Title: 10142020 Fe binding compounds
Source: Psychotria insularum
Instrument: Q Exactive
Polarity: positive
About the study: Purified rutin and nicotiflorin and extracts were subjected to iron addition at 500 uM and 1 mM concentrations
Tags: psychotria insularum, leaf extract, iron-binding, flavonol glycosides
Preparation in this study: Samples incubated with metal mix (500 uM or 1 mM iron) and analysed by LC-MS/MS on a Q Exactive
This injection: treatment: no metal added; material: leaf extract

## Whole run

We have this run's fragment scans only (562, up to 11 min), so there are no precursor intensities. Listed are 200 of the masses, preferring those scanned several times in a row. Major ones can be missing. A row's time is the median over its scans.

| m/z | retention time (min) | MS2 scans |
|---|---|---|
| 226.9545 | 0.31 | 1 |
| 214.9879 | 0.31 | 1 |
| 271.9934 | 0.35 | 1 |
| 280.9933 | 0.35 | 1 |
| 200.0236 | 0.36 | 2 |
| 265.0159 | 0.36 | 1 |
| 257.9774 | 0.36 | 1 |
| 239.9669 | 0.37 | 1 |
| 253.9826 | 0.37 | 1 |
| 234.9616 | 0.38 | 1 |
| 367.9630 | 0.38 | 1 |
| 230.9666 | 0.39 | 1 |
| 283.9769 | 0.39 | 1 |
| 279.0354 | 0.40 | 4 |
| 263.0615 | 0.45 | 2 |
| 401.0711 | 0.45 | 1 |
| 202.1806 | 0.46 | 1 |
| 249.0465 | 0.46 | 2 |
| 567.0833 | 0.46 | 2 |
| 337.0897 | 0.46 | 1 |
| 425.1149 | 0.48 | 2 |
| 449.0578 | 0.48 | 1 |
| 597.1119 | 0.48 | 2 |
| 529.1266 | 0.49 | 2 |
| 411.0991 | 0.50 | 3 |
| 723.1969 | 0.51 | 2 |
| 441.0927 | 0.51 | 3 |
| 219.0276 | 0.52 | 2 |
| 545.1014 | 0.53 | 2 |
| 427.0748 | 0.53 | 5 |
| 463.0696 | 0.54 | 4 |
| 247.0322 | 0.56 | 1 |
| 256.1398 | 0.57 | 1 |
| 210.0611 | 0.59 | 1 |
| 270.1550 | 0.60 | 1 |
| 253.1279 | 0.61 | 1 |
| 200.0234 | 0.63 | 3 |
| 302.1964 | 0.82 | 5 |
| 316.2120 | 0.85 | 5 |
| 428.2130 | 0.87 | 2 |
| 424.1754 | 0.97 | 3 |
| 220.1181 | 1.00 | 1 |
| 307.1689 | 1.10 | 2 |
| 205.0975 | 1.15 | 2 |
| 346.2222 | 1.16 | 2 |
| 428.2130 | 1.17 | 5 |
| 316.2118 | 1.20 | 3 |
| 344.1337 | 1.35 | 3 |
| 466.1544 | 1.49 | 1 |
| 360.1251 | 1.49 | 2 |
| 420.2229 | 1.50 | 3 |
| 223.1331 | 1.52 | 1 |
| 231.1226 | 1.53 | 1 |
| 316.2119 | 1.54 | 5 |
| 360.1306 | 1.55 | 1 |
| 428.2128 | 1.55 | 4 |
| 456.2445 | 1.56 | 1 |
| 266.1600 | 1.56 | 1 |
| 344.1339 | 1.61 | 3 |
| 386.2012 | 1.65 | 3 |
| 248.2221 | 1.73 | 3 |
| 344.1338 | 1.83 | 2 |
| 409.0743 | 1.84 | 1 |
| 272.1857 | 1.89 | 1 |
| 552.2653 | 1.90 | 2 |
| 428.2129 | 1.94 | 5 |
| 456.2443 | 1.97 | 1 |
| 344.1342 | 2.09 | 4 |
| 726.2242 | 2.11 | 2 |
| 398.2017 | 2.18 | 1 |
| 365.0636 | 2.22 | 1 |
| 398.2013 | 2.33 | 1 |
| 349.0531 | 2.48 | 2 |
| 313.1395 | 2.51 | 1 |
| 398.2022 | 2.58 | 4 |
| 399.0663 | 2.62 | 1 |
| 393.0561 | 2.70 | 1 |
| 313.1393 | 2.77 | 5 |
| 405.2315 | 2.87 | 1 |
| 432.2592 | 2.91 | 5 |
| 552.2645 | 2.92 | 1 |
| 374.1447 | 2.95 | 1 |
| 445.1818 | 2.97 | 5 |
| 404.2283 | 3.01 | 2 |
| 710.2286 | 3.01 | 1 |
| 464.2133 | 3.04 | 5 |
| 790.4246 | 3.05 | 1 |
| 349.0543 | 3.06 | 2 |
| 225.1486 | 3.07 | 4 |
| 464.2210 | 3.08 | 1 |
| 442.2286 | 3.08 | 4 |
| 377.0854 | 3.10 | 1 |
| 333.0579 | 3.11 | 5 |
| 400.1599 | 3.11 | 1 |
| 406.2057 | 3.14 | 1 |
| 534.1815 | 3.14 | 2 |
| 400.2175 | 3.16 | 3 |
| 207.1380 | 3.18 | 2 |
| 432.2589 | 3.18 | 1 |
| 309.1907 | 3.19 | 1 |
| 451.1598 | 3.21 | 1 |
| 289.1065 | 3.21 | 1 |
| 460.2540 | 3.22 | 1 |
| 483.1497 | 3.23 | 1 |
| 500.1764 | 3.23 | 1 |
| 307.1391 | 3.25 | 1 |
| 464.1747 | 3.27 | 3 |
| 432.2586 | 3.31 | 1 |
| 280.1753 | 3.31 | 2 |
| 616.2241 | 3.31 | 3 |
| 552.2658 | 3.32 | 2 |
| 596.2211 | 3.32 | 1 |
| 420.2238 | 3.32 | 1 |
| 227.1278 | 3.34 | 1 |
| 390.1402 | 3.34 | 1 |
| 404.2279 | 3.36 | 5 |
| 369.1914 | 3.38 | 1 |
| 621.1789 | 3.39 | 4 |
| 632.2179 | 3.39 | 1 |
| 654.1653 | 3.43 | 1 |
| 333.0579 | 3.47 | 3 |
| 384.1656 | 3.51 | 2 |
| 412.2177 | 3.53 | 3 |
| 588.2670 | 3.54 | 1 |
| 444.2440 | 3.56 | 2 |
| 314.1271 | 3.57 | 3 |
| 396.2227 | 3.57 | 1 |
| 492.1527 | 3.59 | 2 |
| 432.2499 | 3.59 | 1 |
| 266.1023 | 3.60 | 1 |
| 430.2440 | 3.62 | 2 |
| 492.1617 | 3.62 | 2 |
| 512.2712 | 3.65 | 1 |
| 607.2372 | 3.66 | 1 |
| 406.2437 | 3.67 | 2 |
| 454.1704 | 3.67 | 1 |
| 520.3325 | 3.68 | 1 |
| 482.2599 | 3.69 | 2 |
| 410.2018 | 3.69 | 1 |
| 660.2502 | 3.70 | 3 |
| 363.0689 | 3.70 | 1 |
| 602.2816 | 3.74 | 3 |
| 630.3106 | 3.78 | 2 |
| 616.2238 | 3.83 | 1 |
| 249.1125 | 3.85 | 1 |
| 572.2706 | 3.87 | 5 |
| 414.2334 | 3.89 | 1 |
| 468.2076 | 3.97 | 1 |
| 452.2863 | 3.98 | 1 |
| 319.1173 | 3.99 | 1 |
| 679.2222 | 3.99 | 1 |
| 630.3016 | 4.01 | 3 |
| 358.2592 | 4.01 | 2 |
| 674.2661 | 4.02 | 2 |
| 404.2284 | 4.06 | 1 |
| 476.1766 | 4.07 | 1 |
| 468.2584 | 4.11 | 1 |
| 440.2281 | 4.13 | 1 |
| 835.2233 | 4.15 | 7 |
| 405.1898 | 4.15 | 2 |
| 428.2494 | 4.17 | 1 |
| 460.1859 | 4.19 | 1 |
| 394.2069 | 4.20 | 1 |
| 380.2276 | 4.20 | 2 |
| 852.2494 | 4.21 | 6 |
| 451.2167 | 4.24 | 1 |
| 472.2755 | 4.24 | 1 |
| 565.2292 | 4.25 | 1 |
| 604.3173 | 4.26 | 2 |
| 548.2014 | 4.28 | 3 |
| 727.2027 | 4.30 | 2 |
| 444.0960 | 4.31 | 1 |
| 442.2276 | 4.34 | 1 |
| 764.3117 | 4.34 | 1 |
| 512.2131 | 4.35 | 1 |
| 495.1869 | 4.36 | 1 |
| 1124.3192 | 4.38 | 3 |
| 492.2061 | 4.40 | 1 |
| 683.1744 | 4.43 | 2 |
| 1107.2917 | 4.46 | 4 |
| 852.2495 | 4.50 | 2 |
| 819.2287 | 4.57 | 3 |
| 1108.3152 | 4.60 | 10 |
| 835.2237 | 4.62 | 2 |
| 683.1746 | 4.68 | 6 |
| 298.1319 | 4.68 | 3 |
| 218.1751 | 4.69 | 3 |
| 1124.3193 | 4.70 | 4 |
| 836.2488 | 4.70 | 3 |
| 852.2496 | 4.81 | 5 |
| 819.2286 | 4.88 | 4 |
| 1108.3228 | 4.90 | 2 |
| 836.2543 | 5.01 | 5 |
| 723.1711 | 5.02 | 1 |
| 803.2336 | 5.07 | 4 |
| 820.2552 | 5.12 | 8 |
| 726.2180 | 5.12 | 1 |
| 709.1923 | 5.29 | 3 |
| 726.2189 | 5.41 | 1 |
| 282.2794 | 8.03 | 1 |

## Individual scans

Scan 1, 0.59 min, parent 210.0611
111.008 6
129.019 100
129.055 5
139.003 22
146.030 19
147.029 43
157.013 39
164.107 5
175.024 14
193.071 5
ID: C6H8O7, seen as [M+NH4]+; assigned to Citric acid, O=C(O)CC(O)(CC(=O)O)C(=O)O. Estimated probability 0.90. Class: Carboxylic acids and derivatives.
Structure candidates for C6H8O7 [M+NH4]+, most likely first: 90% Citric acid, O=C(O)CC(O)(CC(=O)O)C(=O)O; 10% not listed
Assigned peaks: 111.008: C5H3O3+; 129.019: C5H5O4+; 147.029: C5H7O5+ (loss of CH5NO2); 157.013: C6H5O5+ (loss of 2 H2O + NH3); 175.024: C6H7O6+ (loss of H2O + NH3)

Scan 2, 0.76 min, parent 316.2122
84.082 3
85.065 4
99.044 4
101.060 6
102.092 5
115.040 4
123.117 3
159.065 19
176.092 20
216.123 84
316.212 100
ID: Tentatively COC(=O)CCC(=O)OCCN1C(C)(C)CC(O)CC1(C)C (C16H29NO5, [M+H]+). Estimated probability 0.66.
Structure candidates for C16H29NO5 [M+H]+, most likely first: 66% COC(=O)CCC(=O)OCCN1C(C)(C)CC(O)CC1(C)C; 6% C=C(CC(=O)OC)OOCCN1C(C)(C)CC(O)CC1(C)C; 3% COC(=O)CCC(=O)OCCN1C(C)(C)CCC(O)C1(C)C; 25% not listed
Assigned peaks: 84.082: C5H10N+; 85.065: C5H9O+; 99.044: C5H7O2+; 101.060: C5H9O2+; 102.092: C5H12NO+; 115.040: C5H7O3+; 123.117: C9H15+ (loss of C7H15NO5); 159.065: C7H11O4+ (loss of C9H19NO); 176.092: C7H14NO4+ (loss of C9H16O); 216.123: C10H18NO4+ (loss of C6H12O); 316.212: C16H30NO5+ (precursor)

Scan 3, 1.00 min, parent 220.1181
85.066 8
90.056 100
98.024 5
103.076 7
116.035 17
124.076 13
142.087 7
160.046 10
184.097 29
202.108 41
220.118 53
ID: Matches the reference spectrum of pantothenic acid. Formula C9H17NO5, ion [M+H]+, structure CC(C)(CO)C(O)C(=O)NCCC(=O)O.
Assigned peaks: 85.066: C5H9O+ (loss of C4H9NO4); 90.056: C3H8NO2+ (loss of C6H10O3); 98.024: C4H4NO2+; 103.076: C5H11O2+ (piece *C(O)C(C)(C)CO); 116.035: C4H6NO3+ (piece *C(=O)NCCC(=O)O); 124.076: C7H10NO+; 142.087: C7H12NO2+ (loss of C2H6O3); 184.097: C9H14NO3+ (loss of 2 H2O); 202.108: C9H16NO4+ (loss of H2O); 220.118: C9H18NO5+ (precursor)

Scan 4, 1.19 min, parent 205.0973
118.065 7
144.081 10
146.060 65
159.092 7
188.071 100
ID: Neutral formula C11H12N2O2 ([M+H]+); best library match Tryptophan, SMILES NC(Cc1c[nH]c2ccccc12)C(=O)O. The spectrum does not separate it from O=C(O)CNCc1c[nH]c2ccccc12.
Assigned peaks: 118.065: C8H8N+ (loss of C3H5NO2); 144.081: C10H10N+ (loss of CH3NO2); 146.060: C9H8NO+ (loss of C2H5NO); 159.092: C10H11N2+ (loss of CH2O2); 188.071: C11H10NO2+ (loss of NH3)

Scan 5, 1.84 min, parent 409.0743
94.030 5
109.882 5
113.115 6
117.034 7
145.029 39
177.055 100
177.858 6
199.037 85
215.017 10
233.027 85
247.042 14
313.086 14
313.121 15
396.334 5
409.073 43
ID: Likely O-Feruloylgalactaric acid, COc1cc(C=CC(=O)OC(C(=O)O)C(O)C(O)C(O)C(=O)O)ccc1O (C16H18O11, [M+Na]+). Estimated probability 0.83.
Structure candidates for C16H18O11 [M+Na]+, most likely first: 83% O-Feruloylgalactaric acid, COc1cc(C=CC(=O)OC(C(=O)O)C(O)C(O)C(O)C(=O)O)ccc1O; 17% not listed
Assigned peaks: 117.034: C8H5O+; 145.029: C9H5O2+; 177.055: C10H9O3+ feruloyl acylium; 199.037: C10H8NaO3+; 215.017: C6H8NaO7+ (loss of C10H10O4); 233.027: C6H10NaO8+ (loss of C10H8O3); 247.042: C7H12NaO8+ (loss of C9H6O3); 409.073: C16H18NaO11+ (precursor)

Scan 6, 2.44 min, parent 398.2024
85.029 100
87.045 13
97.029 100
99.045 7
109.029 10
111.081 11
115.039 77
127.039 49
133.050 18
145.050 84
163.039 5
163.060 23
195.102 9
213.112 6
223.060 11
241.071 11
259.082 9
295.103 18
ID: Tentatively C=C(C)CCOC1OC(COC2OCC(O)C(O)C2O)C(O)C(O)C1O or a related isomer (C16H28O10, [M+NH4]+). Estimated probability 0.52. Class: Fatty Acyls.
Structure candidates for C16H28O10 [M+NH4]+, most likely first: 8% C=C(C)CCOC1OC(COC2OCC(O)C(O)C2O)C(O)C(O)C1O; 5% C=C(C)CCOC1OC(COC2OC(CO)C(O)C2O)C(O)C(O)C1O; 5% CCC=CCOC1OC(COC2OCC(O)C(O)C2O)C(O)C(O)C1O; 82% not listed
Assigned peaks: 85.029: C4H5O2+; 87.045: C4H7O2+; 97.029: C5H5O2+; 99.045: C5H7O2+; 109.029: C6H5O2+; 111.081: C7H11O+; 115.039: C5H7O3+; 127.039: C6H7O3+; 133.050: C5H9O4+; 145.050: C6H9O4+; 163.039: C9H7O3+; 195.102: C11H15O3+; 213.112: C11H17O4+; 295.103: C11H19O9+ (loss of C5H13NO)

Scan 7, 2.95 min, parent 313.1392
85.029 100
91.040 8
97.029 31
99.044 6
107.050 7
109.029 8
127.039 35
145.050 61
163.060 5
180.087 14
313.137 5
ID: Likely Prulaurasin, N#CC(OC1OC(CO)C(O)C(O)C1O)c1ccccc1 or a close isomer (C14H17NO6, [M+NH4]+). Estimated probability 0.84. Class: Organooxygen compounds.
Assigned peaks: 85.029: C4H5O2+; 91.040: C3H7O3+; 97.029: C5H5O2+; 99.044: C5H7O2+; 107.050: C7H7O+; 109.029: C6H5O2+; 127.039: C6H7O3+ (loss of C8H14N2O3); 145.050: C6H9O4+ (loss of C8H12N2O2); 163.060: C6H11O5+ (loss of C8H10N2O); 180.087: C6H14NO5+ (loss of C8H7NO)

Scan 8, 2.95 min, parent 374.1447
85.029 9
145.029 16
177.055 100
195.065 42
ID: Tentatively COc1cc(C=CC(=O)O)ccc1OC1OC(CO)C(O)C(O)C1O or a related isomer (C16H20O9, [M+NH4]+). Estimated probability 0.61. Class: Organooxygen compounds.
Assigned peaks: 85.029: C4H5O2+; 145.029: C9H5O2+; 177.055: C10H9O3+ (loss of C6H15NO6); 195.065: C10H11O4+ (loss of C6H13NO5)

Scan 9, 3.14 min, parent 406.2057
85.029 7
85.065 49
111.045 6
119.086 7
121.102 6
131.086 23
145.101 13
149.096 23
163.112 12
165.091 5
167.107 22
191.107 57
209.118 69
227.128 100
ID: Level 2: 12:4+3O fatty acyl hexoside | C18H28O9 | [M+NH4]+ | O=C(O)CC1CCC(=O)C1CC=CCCOC1OC(CO)C(O)C(O)C1O Stereochemistry is not determined. Belongs to Fatty Acyls.
Assigned peaks: 85.029: C4H5O2+; 85.065: C5H9O+; 111.045: C6H7O2+; 119.086: C9H11+; 121.102: C9H13+; 131.086: C10H11+; 145.101: C11H13+; 149.096: C10H13O+; 163.112: C11H15O+; 165.091: C10H13O2+; 167.107: C10H15O2+; 191.107: C12H15O2+; 209.118: C12H17O3+ (loss of C6H15NO6); 227.128: C12H19O4+ (loss of C6H13NO5)

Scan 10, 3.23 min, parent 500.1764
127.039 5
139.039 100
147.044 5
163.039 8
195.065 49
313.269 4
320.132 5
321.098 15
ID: Tentatively 4'-Methylgallocatechin 3'-O-.beta.-glucopyranoside, COc1c(O)cc(C2Oc3cc(O)cc(O)c3CC2O)cc1OC1OC(CO)C(O)C(O)C1O or a related isomer (C22H26O12, [M+NH4]+). Estimated probability 0.50. Class: Flavonoids.
Assigned peaks: 127.039: C6H7O3+; 139.039: C7H7O3+; 147.044: C9H7O2+; 163.039: C9H7O3+; 195.065: C10H11O4+; 321.098: C16H17O7+ (loss of C6H13NO5)

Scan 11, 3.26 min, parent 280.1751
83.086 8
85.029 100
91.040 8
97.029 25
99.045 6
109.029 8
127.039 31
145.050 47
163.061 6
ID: Tentatively CCC=CCCOC1OC(CO)C(O)C(O)C1O or a related isomer (C12H22O6, [M+NH4]+). Estimated probability 0.60.
Assigned peaks: 83.086: C6H11+ (loss of C6H15NO6); 85.029: C4H5O2+; 91.040: C3H7O3+ (loss of C9H19NO3); 97.029: C5H5O2+; 99.045: C5H7O2+; 109.029: C6H5O2+; 127.039: C6H7O3+; 145.050: C6H9O4+; 163.061: C6H11O5+ (loss of C6H15NO)

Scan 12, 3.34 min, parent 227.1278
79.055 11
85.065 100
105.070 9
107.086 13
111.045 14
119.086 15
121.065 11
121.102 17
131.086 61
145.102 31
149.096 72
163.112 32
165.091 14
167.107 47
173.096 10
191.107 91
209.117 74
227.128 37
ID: Formula C12H18O4, ion [M+H]+. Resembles 12-hydroxyjasmonic acid (O=C(O)CC1CCC(=O)C1CC=CCCO) but not peak for peak; possibly an isomer. Compound class: Lipids and lipid-like molecules > Fatty Acyls.
Assigned peaks: 79.055: C6H7+ (loss of C6H12O4); 85.065: C5H9O+ (loss of C7H10O3); 105.070: C8H9+ (loss of C4H10O4); 107.086: C8H11+ (loss of C4H8O4); 111.045: C6H7O2+ (loss of C6H12O2); 119.086: C9H11+ (loss of C3H8O4); 121.065: C8H9O+ (loss of C4H10O3); 121.102: C9H13+ (loss of C3H6O4); 131.086: C10H11+; 145.102: C11H13+; 149.096: C10H13O+ (loss of C2H6O3); 163.112: C11H15O+ (loss of CH2O2 + H2O); 165.091: C10H13O2+ (loss of C2H6O2); 167.107: C10H15O2+ (loss of C2H4O2); 173.096: C12H13O+ (loss of 3 H2O); 191.107: C12H15O2+ (loss of 2 H2O); 209.117: C12H17O3+ (loss of H2O); 227.128: C12H19O4+ (precursor)

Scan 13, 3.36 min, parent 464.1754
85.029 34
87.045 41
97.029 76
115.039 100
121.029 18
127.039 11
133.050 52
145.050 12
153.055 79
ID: [M+NH4]+ of C19H26O12. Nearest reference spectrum Gaultherin, COC(=O)c1ccccc1OC1OC(COC2OCC(O)C(O)C2O)C(O)C(O)C1O; the fit is partial, so an isomer is as likely. Compound class: Organooxygen compounds.
Assigned peaks: 85.029: C4H5O2+; 87.045: C4H7O2+; 97.029: C5H5O2+; 115.039: C5H7O3+; 121.029: C7H5O2+; 127.039: C6H7O3+; 133.050: C5H9O4+; 145.050: C6H9O4+; 153.055: C8H9O3+

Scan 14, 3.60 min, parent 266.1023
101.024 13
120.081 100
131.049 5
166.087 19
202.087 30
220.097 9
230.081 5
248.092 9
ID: Likely N-succinyl-phenylalanine, O=C(O)CCC(=O)NC(Cc1ccccc1)C(=O)O (C13H15NO5, [M+H]+). Estimated probability 0.74. Class: Carboxylic acids and derivatives.
Structure candidates for C13H15NO5 [M+H]+, most likely first: 74% N-succinyl-phenylalanine, O=C(O)CCC(=O)NC(Cc1ccccc1)C(=O)O; 26% not listed
Assigned peaks: 101.024: C4H5O3+ (piece *C(=O)CCC(=O)O); 120.081: C8H10N+ phenylalanine immonium; 131.049: C9H7O+ (loss of C4H9NO4); 166.087: C9H12NO2+ (piece *NC(Cc1ccccc1)C(=O)O); 202.087: C12H12NO2+ (loss of CH2O2 + H2O); 220.097: C12H14NO3+ (loss of CH2O2); 230.081: C13H12NO3+ (loss of 2 H2O); 248.092: C13H14NO4+ (loss of H2O)

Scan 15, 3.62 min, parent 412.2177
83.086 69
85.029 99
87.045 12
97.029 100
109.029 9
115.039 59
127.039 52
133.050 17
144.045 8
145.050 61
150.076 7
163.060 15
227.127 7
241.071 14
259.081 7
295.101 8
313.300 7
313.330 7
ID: [M+NH4]+ of C17H30O10. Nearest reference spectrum 3-Hexenylvicianoside, CCC=CCCOC1OC(COC2OCC(O)C(O)C2O)C(O)C(O)C1O; the fit is partial, so an isomer is as likely. Class: Lipids and lipid-like molecules / Fatty Acyls.
Assigned peaks: 83.086: C6H11+; 85.029: C4H5O2+; 97.029: C5H5O2+; 109.029: C6H5O2+; 115.039: C5H7O3+; 127.039: C6H7O3+; 133.050: C5H9O4+; 145.050: C6H9O4+; 150.076: C5H12NO4+; 163.060: C6H11O5+

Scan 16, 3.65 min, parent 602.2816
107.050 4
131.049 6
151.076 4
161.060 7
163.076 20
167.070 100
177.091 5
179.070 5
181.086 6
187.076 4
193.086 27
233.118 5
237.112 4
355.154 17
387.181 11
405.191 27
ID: Tentatively COc1cc(CC(CO)C(COC2OC(CO)C(O)C(O)C2O)Cc2cc(OC)c(O)c(OC)c2)cc(OC)c1O or a related isomer (C28H40O13, [M+NH4]+). Estimated probability 0.51.
Structure candidates for C28H40O13 [M+NH4]+, most likely first: 23% COc1cc(CC(CO)C(COC2OC(CO)C(O)C(O)C2O)Cc2cc(OC)c(O)c(OC)c2)cc(OC)c1O; 4% COCC(Cc1cc(OC)c(O)c(OC)c1)C(COC1OC(CO)C(O)C(O)C1O)Cc1cc(O)c(O)c(OC)c1; 3% COc1cc(CC(CO)C(CO)Cc2cc(OC)c(OC3OC(CO)C(O)C(O)C3O)c(OC)c2)cc(OC)c1O; 70% not listed
Assigned peaks: 107.050: C7H7O+; 131.049: C9H7O+; 151.076: C9H11O2+; 161.060: C10H9O2+; 163.076: C10H11O2+; 167.070: C9H11O3+; 177.091: C11H13O2+; 179.070: C10H11O3+; 181.086: C10H13O3+; 187.076: C12H11O2+; 193.086: C11H13O3+; 233.118: C14H17O3+; 237.112: C13H17O4+; 405.191: C22H29O7+ (loss of C6H15NO6)

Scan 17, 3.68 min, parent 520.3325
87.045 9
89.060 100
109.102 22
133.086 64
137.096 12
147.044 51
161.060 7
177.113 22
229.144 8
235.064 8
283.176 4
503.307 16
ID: C22H46O12, seen as [M+NH4]+; assigned to undecaethylene glycol, OCCOCCOCCOCCOCCOCCOCCOCCOCCOCCOCCO. Estimated probability 0.91. Class: Organooxygen compounds.
Structure candidates for C22H46O12 [M+NH4]+, most likely first: 91% undecaethylene glycol, OCCOCCOCCOCCOCCOCCOCCOCCOCCOCCOCCO; 9% not listed
Assigned peaks: 87.045: C4H7O2+; 89.060: C4H9O2+ (piece *CCOCCO); 109.102: C8H13+; 133.086: C6H13O3+ (piece *CCOCCOCCO); 137.096: C9H13O+; 147.044: C9H7O2+; 161.060: C10H9O2+; 177.113: C8H17O4+ (piece *CCOCCOCCOCCO); 229.144: C12H21O4+; 283.176: C12H27O7+ (piece *OCCOCCOCCOCCOCCOCCO); 503.307: C22H47O12+ (loss of NH3)

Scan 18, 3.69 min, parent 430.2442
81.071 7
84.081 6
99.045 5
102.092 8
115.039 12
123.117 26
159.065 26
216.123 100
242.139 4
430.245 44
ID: Likely COC(=O)CCC(=O)OCCN1C(C)(C)CC(OC(=O)CCC(=O)OC)CC1(C)C (C21H35NO8, [M+H]+). Estimated probability 0.78. Class: Carboxylic acids and derivatives.
Structure candidates for C21H35NO8 [M+H]+, most likely first: 78% COC(=O)CCC(=O)OCCN1C(C)(C)CC(OC(=O)CCC(=O)OC)CC1(C)C; 22% not listed
Assigned peaks: 81.071: C6H9+; 84.081: C5H10N+ tetrahydropyridinium (piperidine type); 99.045: C5H7O2+; 102.092: C5H12NO+; 115.039: C5H7O3+ (piece *C(=O)CCC(=O)OC); 123.117: C9H15+; 159.065: C7H11O4+ (piece *CCOC(=O)CCC(=O)OC); 216.123: C10H18NO4+; 242.139: C12H20NO4+ (loss of C9H16O4); 430.245: C21H36NO8+ (precursor)

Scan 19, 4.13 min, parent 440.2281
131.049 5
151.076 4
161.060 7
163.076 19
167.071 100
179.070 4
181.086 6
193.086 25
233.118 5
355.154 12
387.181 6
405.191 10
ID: Tentatively 5,5'-Dimethoxysecoisolariciresinol, COc1cc(CC(CO)C(CO)Cc2cc(OC)c(O)c(OC)c2)cc(OC)c1O (C22H30O8, [M+NH4]+). Estimated probability 0.54. Class: Dibenzylbutane lignans.
Structure candidates for C22H30O8 [M+NH4]+, most likely first: 54% 5,5'-Dimethoxysecoisolariciresinol, COc1cc(CC(CO)C(CO)Cc2cc(OC)c(O)c(OC)c2)cc(OC)c1O; 46% not listed
Assigned peaks: 131.049: C9H7O+; 151.076: C9H11O2+; 161.060: C10H9O2+; 163.076: C10H11O2+; 167.071: C9H11O3+; 179.070: C10H11O3+; 181.086: C10H13O3+; 193.086: C11H13O3+; 233.118: C14H17O3+; 355.154: C21H23O5+; 387.181: C22H27O6+ (loss of 2 H2O + NH3); 405.191: C22H29O7+ (loss of H2O + NH3)

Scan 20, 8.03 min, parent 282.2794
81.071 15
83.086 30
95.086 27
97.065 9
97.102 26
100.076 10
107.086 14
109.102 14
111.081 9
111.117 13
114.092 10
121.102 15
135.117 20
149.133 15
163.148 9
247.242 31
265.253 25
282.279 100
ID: A weak lead: FA 18:1 amide, C18H35NO, [M+H]+. Estimated probability 0.52.
Assigned peaks: 81.071: C6H9+; 83.086: C6H11+ (loss of C12H25NO); 95.086: C7H11+ (loss of C11H25NO); 97.065: C6H9O+ (loss of C12H27N); 97.102: C7H13+ (loss of C11H23NO); 100.076: C5H10NO+ (loss of C13H26); 107.086: C8H11+; 109.102: C8H13+ (loss of C10H23NO); 111.081: C7H11O+ (loss of C11H25N); 111.117: C8H15+ (loss of C10H21NO); 114.092: C6H12NO+ (loss of C12H24); 121.102: C9H13+; 135.117: C10H15+; 149.133: C11H17+; 247.242: C18H31+ (loss of H2O + NH3); 265.253: C18H33O+ (loss of NH3); 282.279: C18H36NO+ (precursor)

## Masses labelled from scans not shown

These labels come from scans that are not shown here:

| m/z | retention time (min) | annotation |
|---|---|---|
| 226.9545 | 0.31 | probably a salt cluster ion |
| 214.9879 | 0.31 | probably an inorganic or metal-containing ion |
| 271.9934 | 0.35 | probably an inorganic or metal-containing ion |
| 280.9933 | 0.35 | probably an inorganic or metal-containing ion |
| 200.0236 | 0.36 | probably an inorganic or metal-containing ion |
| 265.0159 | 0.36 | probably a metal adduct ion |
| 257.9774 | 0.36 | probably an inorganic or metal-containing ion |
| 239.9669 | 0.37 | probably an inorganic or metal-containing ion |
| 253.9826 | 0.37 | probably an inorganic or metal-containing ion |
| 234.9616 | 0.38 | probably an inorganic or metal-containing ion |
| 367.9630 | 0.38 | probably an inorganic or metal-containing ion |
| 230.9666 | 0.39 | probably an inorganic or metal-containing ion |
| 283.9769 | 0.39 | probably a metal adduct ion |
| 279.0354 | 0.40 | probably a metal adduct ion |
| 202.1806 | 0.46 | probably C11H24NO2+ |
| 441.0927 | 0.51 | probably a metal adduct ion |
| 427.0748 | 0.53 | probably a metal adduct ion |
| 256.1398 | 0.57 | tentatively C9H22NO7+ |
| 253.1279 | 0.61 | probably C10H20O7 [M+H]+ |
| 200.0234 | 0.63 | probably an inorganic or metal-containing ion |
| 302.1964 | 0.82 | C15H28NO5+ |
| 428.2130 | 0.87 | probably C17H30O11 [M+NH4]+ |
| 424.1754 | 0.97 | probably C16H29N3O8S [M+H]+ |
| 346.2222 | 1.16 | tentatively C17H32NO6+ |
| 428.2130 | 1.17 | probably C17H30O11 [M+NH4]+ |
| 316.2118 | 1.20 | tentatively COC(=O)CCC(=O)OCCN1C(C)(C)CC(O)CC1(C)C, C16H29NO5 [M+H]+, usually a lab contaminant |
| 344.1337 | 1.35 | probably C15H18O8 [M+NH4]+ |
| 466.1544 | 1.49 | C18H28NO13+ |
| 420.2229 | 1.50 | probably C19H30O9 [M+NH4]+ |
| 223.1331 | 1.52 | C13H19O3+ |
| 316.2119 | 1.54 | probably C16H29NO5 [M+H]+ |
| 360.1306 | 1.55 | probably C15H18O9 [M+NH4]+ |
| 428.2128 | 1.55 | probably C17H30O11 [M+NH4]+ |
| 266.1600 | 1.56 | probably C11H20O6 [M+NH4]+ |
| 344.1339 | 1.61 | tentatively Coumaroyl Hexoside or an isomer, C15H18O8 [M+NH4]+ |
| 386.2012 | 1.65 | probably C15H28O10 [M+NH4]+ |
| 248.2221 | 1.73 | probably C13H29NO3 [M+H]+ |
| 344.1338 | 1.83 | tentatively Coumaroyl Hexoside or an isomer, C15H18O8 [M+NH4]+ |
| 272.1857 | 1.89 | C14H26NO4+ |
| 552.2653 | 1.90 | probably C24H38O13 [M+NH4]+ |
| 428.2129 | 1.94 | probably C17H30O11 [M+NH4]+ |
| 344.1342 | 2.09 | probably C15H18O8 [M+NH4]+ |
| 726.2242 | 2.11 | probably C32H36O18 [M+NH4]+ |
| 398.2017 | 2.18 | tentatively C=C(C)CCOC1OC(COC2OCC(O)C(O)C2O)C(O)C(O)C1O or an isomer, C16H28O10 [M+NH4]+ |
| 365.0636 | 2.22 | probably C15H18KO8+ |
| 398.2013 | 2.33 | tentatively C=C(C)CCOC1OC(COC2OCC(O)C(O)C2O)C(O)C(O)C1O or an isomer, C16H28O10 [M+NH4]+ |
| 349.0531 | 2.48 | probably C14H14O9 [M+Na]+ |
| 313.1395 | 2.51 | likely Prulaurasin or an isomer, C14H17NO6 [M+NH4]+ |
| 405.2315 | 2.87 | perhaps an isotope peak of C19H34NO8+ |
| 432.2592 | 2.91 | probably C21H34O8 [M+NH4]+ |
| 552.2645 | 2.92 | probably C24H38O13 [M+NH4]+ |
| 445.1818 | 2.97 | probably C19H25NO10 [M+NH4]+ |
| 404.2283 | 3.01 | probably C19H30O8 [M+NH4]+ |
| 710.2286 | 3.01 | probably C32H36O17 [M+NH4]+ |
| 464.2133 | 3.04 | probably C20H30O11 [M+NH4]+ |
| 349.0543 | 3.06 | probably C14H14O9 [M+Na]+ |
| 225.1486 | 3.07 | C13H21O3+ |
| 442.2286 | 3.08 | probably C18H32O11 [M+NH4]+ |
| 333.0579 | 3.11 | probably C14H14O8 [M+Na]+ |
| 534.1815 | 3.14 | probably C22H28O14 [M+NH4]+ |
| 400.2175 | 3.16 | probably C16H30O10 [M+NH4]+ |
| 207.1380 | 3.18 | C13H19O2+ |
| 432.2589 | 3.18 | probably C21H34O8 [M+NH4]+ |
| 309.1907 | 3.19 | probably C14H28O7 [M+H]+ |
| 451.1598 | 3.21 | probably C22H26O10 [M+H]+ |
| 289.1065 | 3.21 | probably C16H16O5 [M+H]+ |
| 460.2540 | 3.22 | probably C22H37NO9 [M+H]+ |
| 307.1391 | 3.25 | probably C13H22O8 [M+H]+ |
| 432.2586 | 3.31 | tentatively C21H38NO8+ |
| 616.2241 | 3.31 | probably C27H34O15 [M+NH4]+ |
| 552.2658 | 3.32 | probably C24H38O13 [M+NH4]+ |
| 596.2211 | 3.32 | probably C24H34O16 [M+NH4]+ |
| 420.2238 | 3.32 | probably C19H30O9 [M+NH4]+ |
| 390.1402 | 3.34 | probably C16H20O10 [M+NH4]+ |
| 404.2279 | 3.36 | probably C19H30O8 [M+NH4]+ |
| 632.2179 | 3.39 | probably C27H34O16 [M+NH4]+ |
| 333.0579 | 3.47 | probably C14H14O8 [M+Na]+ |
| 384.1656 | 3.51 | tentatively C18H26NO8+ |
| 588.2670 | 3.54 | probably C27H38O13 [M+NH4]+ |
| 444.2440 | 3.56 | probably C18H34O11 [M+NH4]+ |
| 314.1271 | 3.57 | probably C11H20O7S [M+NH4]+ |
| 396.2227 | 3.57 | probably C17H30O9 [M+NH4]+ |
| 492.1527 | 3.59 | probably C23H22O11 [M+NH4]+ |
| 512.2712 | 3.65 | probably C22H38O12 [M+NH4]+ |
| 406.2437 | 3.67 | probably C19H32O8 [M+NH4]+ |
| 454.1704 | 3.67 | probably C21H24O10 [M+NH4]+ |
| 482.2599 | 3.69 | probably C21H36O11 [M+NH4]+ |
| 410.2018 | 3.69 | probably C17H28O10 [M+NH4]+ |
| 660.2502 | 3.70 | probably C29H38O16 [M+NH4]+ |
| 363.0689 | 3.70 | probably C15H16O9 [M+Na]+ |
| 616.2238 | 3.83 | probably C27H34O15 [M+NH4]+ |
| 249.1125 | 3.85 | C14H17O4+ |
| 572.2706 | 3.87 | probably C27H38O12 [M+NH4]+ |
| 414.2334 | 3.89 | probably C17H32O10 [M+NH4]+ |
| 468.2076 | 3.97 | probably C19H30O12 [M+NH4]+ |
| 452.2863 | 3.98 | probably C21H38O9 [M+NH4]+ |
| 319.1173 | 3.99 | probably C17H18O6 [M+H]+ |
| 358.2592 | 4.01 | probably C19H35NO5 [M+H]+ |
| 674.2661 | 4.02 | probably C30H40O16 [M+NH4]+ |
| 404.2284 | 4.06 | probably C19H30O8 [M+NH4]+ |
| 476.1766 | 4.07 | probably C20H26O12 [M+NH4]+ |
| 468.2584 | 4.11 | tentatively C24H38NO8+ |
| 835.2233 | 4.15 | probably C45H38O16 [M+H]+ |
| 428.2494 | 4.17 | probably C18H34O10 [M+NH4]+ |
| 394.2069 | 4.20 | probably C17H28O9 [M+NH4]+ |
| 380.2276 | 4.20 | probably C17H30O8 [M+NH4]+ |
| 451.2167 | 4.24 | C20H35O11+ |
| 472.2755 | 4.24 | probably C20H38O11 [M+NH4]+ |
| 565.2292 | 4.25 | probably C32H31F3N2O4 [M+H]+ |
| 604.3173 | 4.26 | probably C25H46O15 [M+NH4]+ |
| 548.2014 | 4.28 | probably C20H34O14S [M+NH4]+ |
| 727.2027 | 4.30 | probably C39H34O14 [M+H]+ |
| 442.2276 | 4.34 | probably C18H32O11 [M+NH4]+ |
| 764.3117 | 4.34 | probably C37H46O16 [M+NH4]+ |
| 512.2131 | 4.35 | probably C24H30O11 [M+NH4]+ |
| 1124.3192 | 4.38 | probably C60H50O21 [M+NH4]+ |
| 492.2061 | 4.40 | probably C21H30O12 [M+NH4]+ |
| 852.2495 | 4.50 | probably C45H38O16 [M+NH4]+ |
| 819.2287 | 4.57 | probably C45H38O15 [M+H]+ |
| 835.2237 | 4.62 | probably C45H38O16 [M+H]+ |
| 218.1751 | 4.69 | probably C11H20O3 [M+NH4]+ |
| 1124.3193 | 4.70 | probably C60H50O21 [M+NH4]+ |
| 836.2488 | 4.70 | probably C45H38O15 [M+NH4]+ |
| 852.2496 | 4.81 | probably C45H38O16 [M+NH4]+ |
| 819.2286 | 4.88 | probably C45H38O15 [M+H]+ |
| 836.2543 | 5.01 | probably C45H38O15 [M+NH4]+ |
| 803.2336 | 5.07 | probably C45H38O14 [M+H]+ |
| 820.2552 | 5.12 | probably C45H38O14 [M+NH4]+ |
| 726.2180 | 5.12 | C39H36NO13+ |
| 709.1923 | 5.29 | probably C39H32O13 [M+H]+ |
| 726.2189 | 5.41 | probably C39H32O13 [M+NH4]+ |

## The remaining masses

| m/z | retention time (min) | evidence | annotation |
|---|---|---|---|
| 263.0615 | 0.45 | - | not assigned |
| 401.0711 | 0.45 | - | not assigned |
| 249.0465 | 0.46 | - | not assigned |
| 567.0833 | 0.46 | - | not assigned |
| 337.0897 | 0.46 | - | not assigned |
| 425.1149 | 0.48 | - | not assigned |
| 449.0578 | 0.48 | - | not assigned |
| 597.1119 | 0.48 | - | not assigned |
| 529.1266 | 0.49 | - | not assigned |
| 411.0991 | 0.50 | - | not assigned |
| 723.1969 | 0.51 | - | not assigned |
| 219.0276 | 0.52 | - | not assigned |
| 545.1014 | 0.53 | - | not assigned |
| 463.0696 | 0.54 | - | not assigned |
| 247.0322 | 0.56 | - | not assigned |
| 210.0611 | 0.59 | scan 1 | Citric acid, C6H8O7 [M+NH4]+ |
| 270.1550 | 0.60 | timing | probably [M+NH4]+ of the molecule that gives 253.1279 (C10H20O7) |
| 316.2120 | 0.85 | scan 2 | tentatively COC(=O)CCC(=O)OCCN1C(C)(C)CC(O)CC1(C)C, C16H29NO5 [M+H]+, usually a lab contaminant |
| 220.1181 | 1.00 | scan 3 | putatively pantothenic acid, C9H17NO5 [M+H]+ |
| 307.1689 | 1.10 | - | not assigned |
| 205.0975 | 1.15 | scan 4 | putatively Tryptophan or an isomer, C11H12N2O2 [M+H]+ |
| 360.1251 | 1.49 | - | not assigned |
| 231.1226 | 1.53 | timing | probably [M+H-H2O]+ of the molecule that gives 266.1600 (C11H20O6) |
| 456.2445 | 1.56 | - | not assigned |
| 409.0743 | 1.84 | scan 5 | likely O-Feruloylgalactaric acid, C16H18O11 [M+Na]+ |
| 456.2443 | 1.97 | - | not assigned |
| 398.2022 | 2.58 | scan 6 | tentatively C=C(C)CCOC1OC(COC2OCC(O)C(O)C2O)C(O)C(O)C1O or an isomer, C16H28O10 [M+NH4]+ |
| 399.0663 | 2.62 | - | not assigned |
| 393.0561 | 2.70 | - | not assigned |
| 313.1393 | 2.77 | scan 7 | likely Prulaurasin or an isomer, C14H17NO6 [M+NH4]+ |
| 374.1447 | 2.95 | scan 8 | tentatively COc1cc(C=CC(=O)O)ccc1OC1OC(CO)C(O)C(O)C1O or an isomer, C16H20O9 [M+NH4]+ |
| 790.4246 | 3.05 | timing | probably [2M+NH4]+ of the molecule that gives 404.2283 (C19H30O8) |
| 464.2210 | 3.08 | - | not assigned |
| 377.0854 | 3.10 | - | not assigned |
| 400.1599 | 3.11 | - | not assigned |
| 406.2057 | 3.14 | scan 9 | putatively 12:4+3O fatty acyl hexoside or an isomer, C18H28O9 [M+NH4]+ |
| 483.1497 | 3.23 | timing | probably [M+H]+ of the molecule that gives 500.1764 (C22H26O12) |
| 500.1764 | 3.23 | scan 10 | tentatively 4'-Methylgallocatechin 3'-O-.beta.-glucopyranoside or an isomer, C22H26O12 [M+NH4]+ |
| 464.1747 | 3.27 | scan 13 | tentatively Gaultherin or an isomer, C19H26O12 [M+NH4]+ |
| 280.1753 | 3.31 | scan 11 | tentatively CCC=CCCOC1OC(CO)C(O)C(O)C1O or an isomer, C12H22O6 [M+NH4]+ |
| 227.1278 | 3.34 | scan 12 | tentatively 12-hydroxyjasmonic acid or an isomer, C12H18O4 [M+H]+ |
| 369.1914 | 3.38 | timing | probably [M+H-H2O]+ of the molecule that gives 404.2279 (C19H30O8) |
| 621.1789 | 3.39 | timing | probably [M+Na]+ of the molecule that gives 616.2241 (C27H34O15) |
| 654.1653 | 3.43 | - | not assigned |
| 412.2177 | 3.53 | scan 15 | tentatively 3-Hexenylvicianoside or an isomer, C17H30O10 [M+NH4]+ |
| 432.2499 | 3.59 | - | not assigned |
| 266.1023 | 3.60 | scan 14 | likely N-succinyl-phenylalanine, C13H15NO5 [M+H]+ |
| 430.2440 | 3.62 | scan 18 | likely COC(=O)CCC(=O)OCCN1C(C)(C)CC(OC(=O)CCC(=O)OC)CC1(C)C, C21H35NO8 [M+H]+, usually a lab contaminant |
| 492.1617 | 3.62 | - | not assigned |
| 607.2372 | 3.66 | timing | probably [M+Na]+ of the molecule that gives 602.2816 (C28H40O13) |
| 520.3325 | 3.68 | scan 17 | undecaethylene glycol, C22H46O12 [M+NH4]+, usually a lab contaminant |
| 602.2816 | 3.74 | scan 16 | tentatively COc1cc(CC(CO)C(COC2OC(CO)C(O)C(O)C2O)Cc2cc(OC)c(O)c(OC)c2)cc(OC)c1O or an isomer, C28H40O13 [M+NH4]+ |
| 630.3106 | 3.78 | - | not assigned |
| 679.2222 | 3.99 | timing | probably [M+Na]+ of the molecule that gives 674.2661 (C30H40O16) |
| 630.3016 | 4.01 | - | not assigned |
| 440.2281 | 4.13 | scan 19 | tentatively 5,5'-Dimethoxysecoisolariciresinol, C22H30O8 [M+NH4]+ |
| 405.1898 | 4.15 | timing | probably [M+H-H2O]+ of the molecule that gives 440.2281 (tentatively 5,5'-Dimethoxysecoisolariciresinol) |
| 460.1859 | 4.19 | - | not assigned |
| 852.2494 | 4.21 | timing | probably [M+NH4]+ of the molecule that gives 835.2233 (C45H38O16) |
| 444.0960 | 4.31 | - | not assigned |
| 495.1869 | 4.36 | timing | probably [M+H]+ of the molecule that gives 512.2131 (C24H30O11) |
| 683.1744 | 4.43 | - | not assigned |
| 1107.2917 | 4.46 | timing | probably [M+H]+ of the molecule that gives 1124.3192 (C60H50O21) |
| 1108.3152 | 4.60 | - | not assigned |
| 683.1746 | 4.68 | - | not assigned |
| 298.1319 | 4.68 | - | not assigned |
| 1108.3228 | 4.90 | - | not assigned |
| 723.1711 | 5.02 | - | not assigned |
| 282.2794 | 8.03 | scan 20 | tentatively FA 18:1 amide, C18H35NO [M+H]+, usually a lab contaminant |

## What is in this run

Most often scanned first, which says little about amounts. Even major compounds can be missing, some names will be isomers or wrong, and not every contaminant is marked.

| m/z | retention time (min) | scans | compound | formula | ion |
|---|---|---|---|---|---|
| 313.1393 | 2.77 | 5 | likely Prulaurasin or an isomer | C14H17NO6 | [M+NH4]+ |
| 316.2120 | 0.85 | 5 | tentatively COC(=O)CCC(=O)OCCN1C(C)(C)CC(O)CC1(C)C, usually a lab contaminant | C16H29NO5 | [M+H]+ |
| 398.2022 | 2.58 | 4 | tentatively C=C(C)CCOC1OC(COC2OCC(O)C(O)C2O)C(O)C(O)C1O or an isomer | C16H28O10 | [M+NH4]+ |
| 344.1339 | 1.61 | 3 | tentatively Coumaroyl Hexoside or an isomer | C15H18O8 | [M+NH4]+ |
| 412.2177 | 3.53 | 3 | tentatively 3-Hexenylvicianoside or an isomer | C17H30O10 | [M+NH4]+ |
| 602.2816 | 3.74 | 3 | tentatively COc1cc(CC(CO)C(COC2OC(CO)C(O)C(O)C2O)Cc2cc(OC)c(O)c(OC)c2)cc(OC)c1O or an isomer | C28H40O13 | [M+NH4]+ |
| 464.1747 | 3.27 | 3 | tentatively Gaultherin or an isomer | C19H26O12 | [M+NH4]+ |
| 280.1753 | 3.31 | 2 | tentatively CCC=CCCOC1OC(CO)C(O)C(O)C1O or an isomer | C12H22O6 | [M+NH4]+ |
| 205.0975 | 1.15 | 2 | putatively Tryptophan or an isomer | C11H12N2O2 | [M+H]+ |
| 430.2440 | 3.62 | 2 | likely COC(=O)CCC(=O)OCCN1C(C)(C)CC(OC(=O)CCC(=O)OC)CC1(C)C, usually a lab contaminant | C21H35NO8 | [M+H]+ |
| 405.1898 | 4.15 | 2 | tentatively 5,5'-Dimethoxysecoisolariciresinol | C22H30O8 | probably [M+H-H2O]+ |
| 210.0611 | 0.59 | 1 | Citric acid | C6H8O7 | [M+NH4]+ |
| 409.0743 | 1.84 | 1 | likely O-Feruloylgalactaric acid | C16H18O11 | [M+Na]+ |
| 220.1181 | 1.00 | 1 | putatively pantothenic acid | C9H17NO5 | [M+H]+ |
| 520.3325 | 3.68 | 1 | undecaethylene glycol, usually a lab contaminant | C22H46O12 | [M+NH4]+ |
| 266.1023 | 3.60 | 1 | likely N-succinyl-phenylalanine | C13H15NO5 | [M+H]+ |
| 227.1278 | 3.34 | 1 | tentatively 12-hydroxyjasmonic acid or an isomer | C12H18O4 | [M+H]+ |
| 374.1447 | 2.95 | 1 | tentatively COc1cc(C=CC(=O)O)ccc1OC1OC(CO)C(O)C(O)C1O or an isomer | C16H20O9 | [M+NH4]+ |
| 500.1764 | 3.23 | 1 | tentatively 4'-Methylgallocatechin 3'-O-.beta.-glucopyranoside or an isomer | C22H26O12 | [M+NH4]+ |
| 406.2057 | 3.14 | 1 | putatively 12:4+3O fatty acyl hexoside or an isomer | C18H28O9 | [M+NH4]+ |
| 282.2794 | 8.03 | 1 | tentatively FA 18:1 amide, usually a lab contaminant | C18H35NO | [M+H]+ |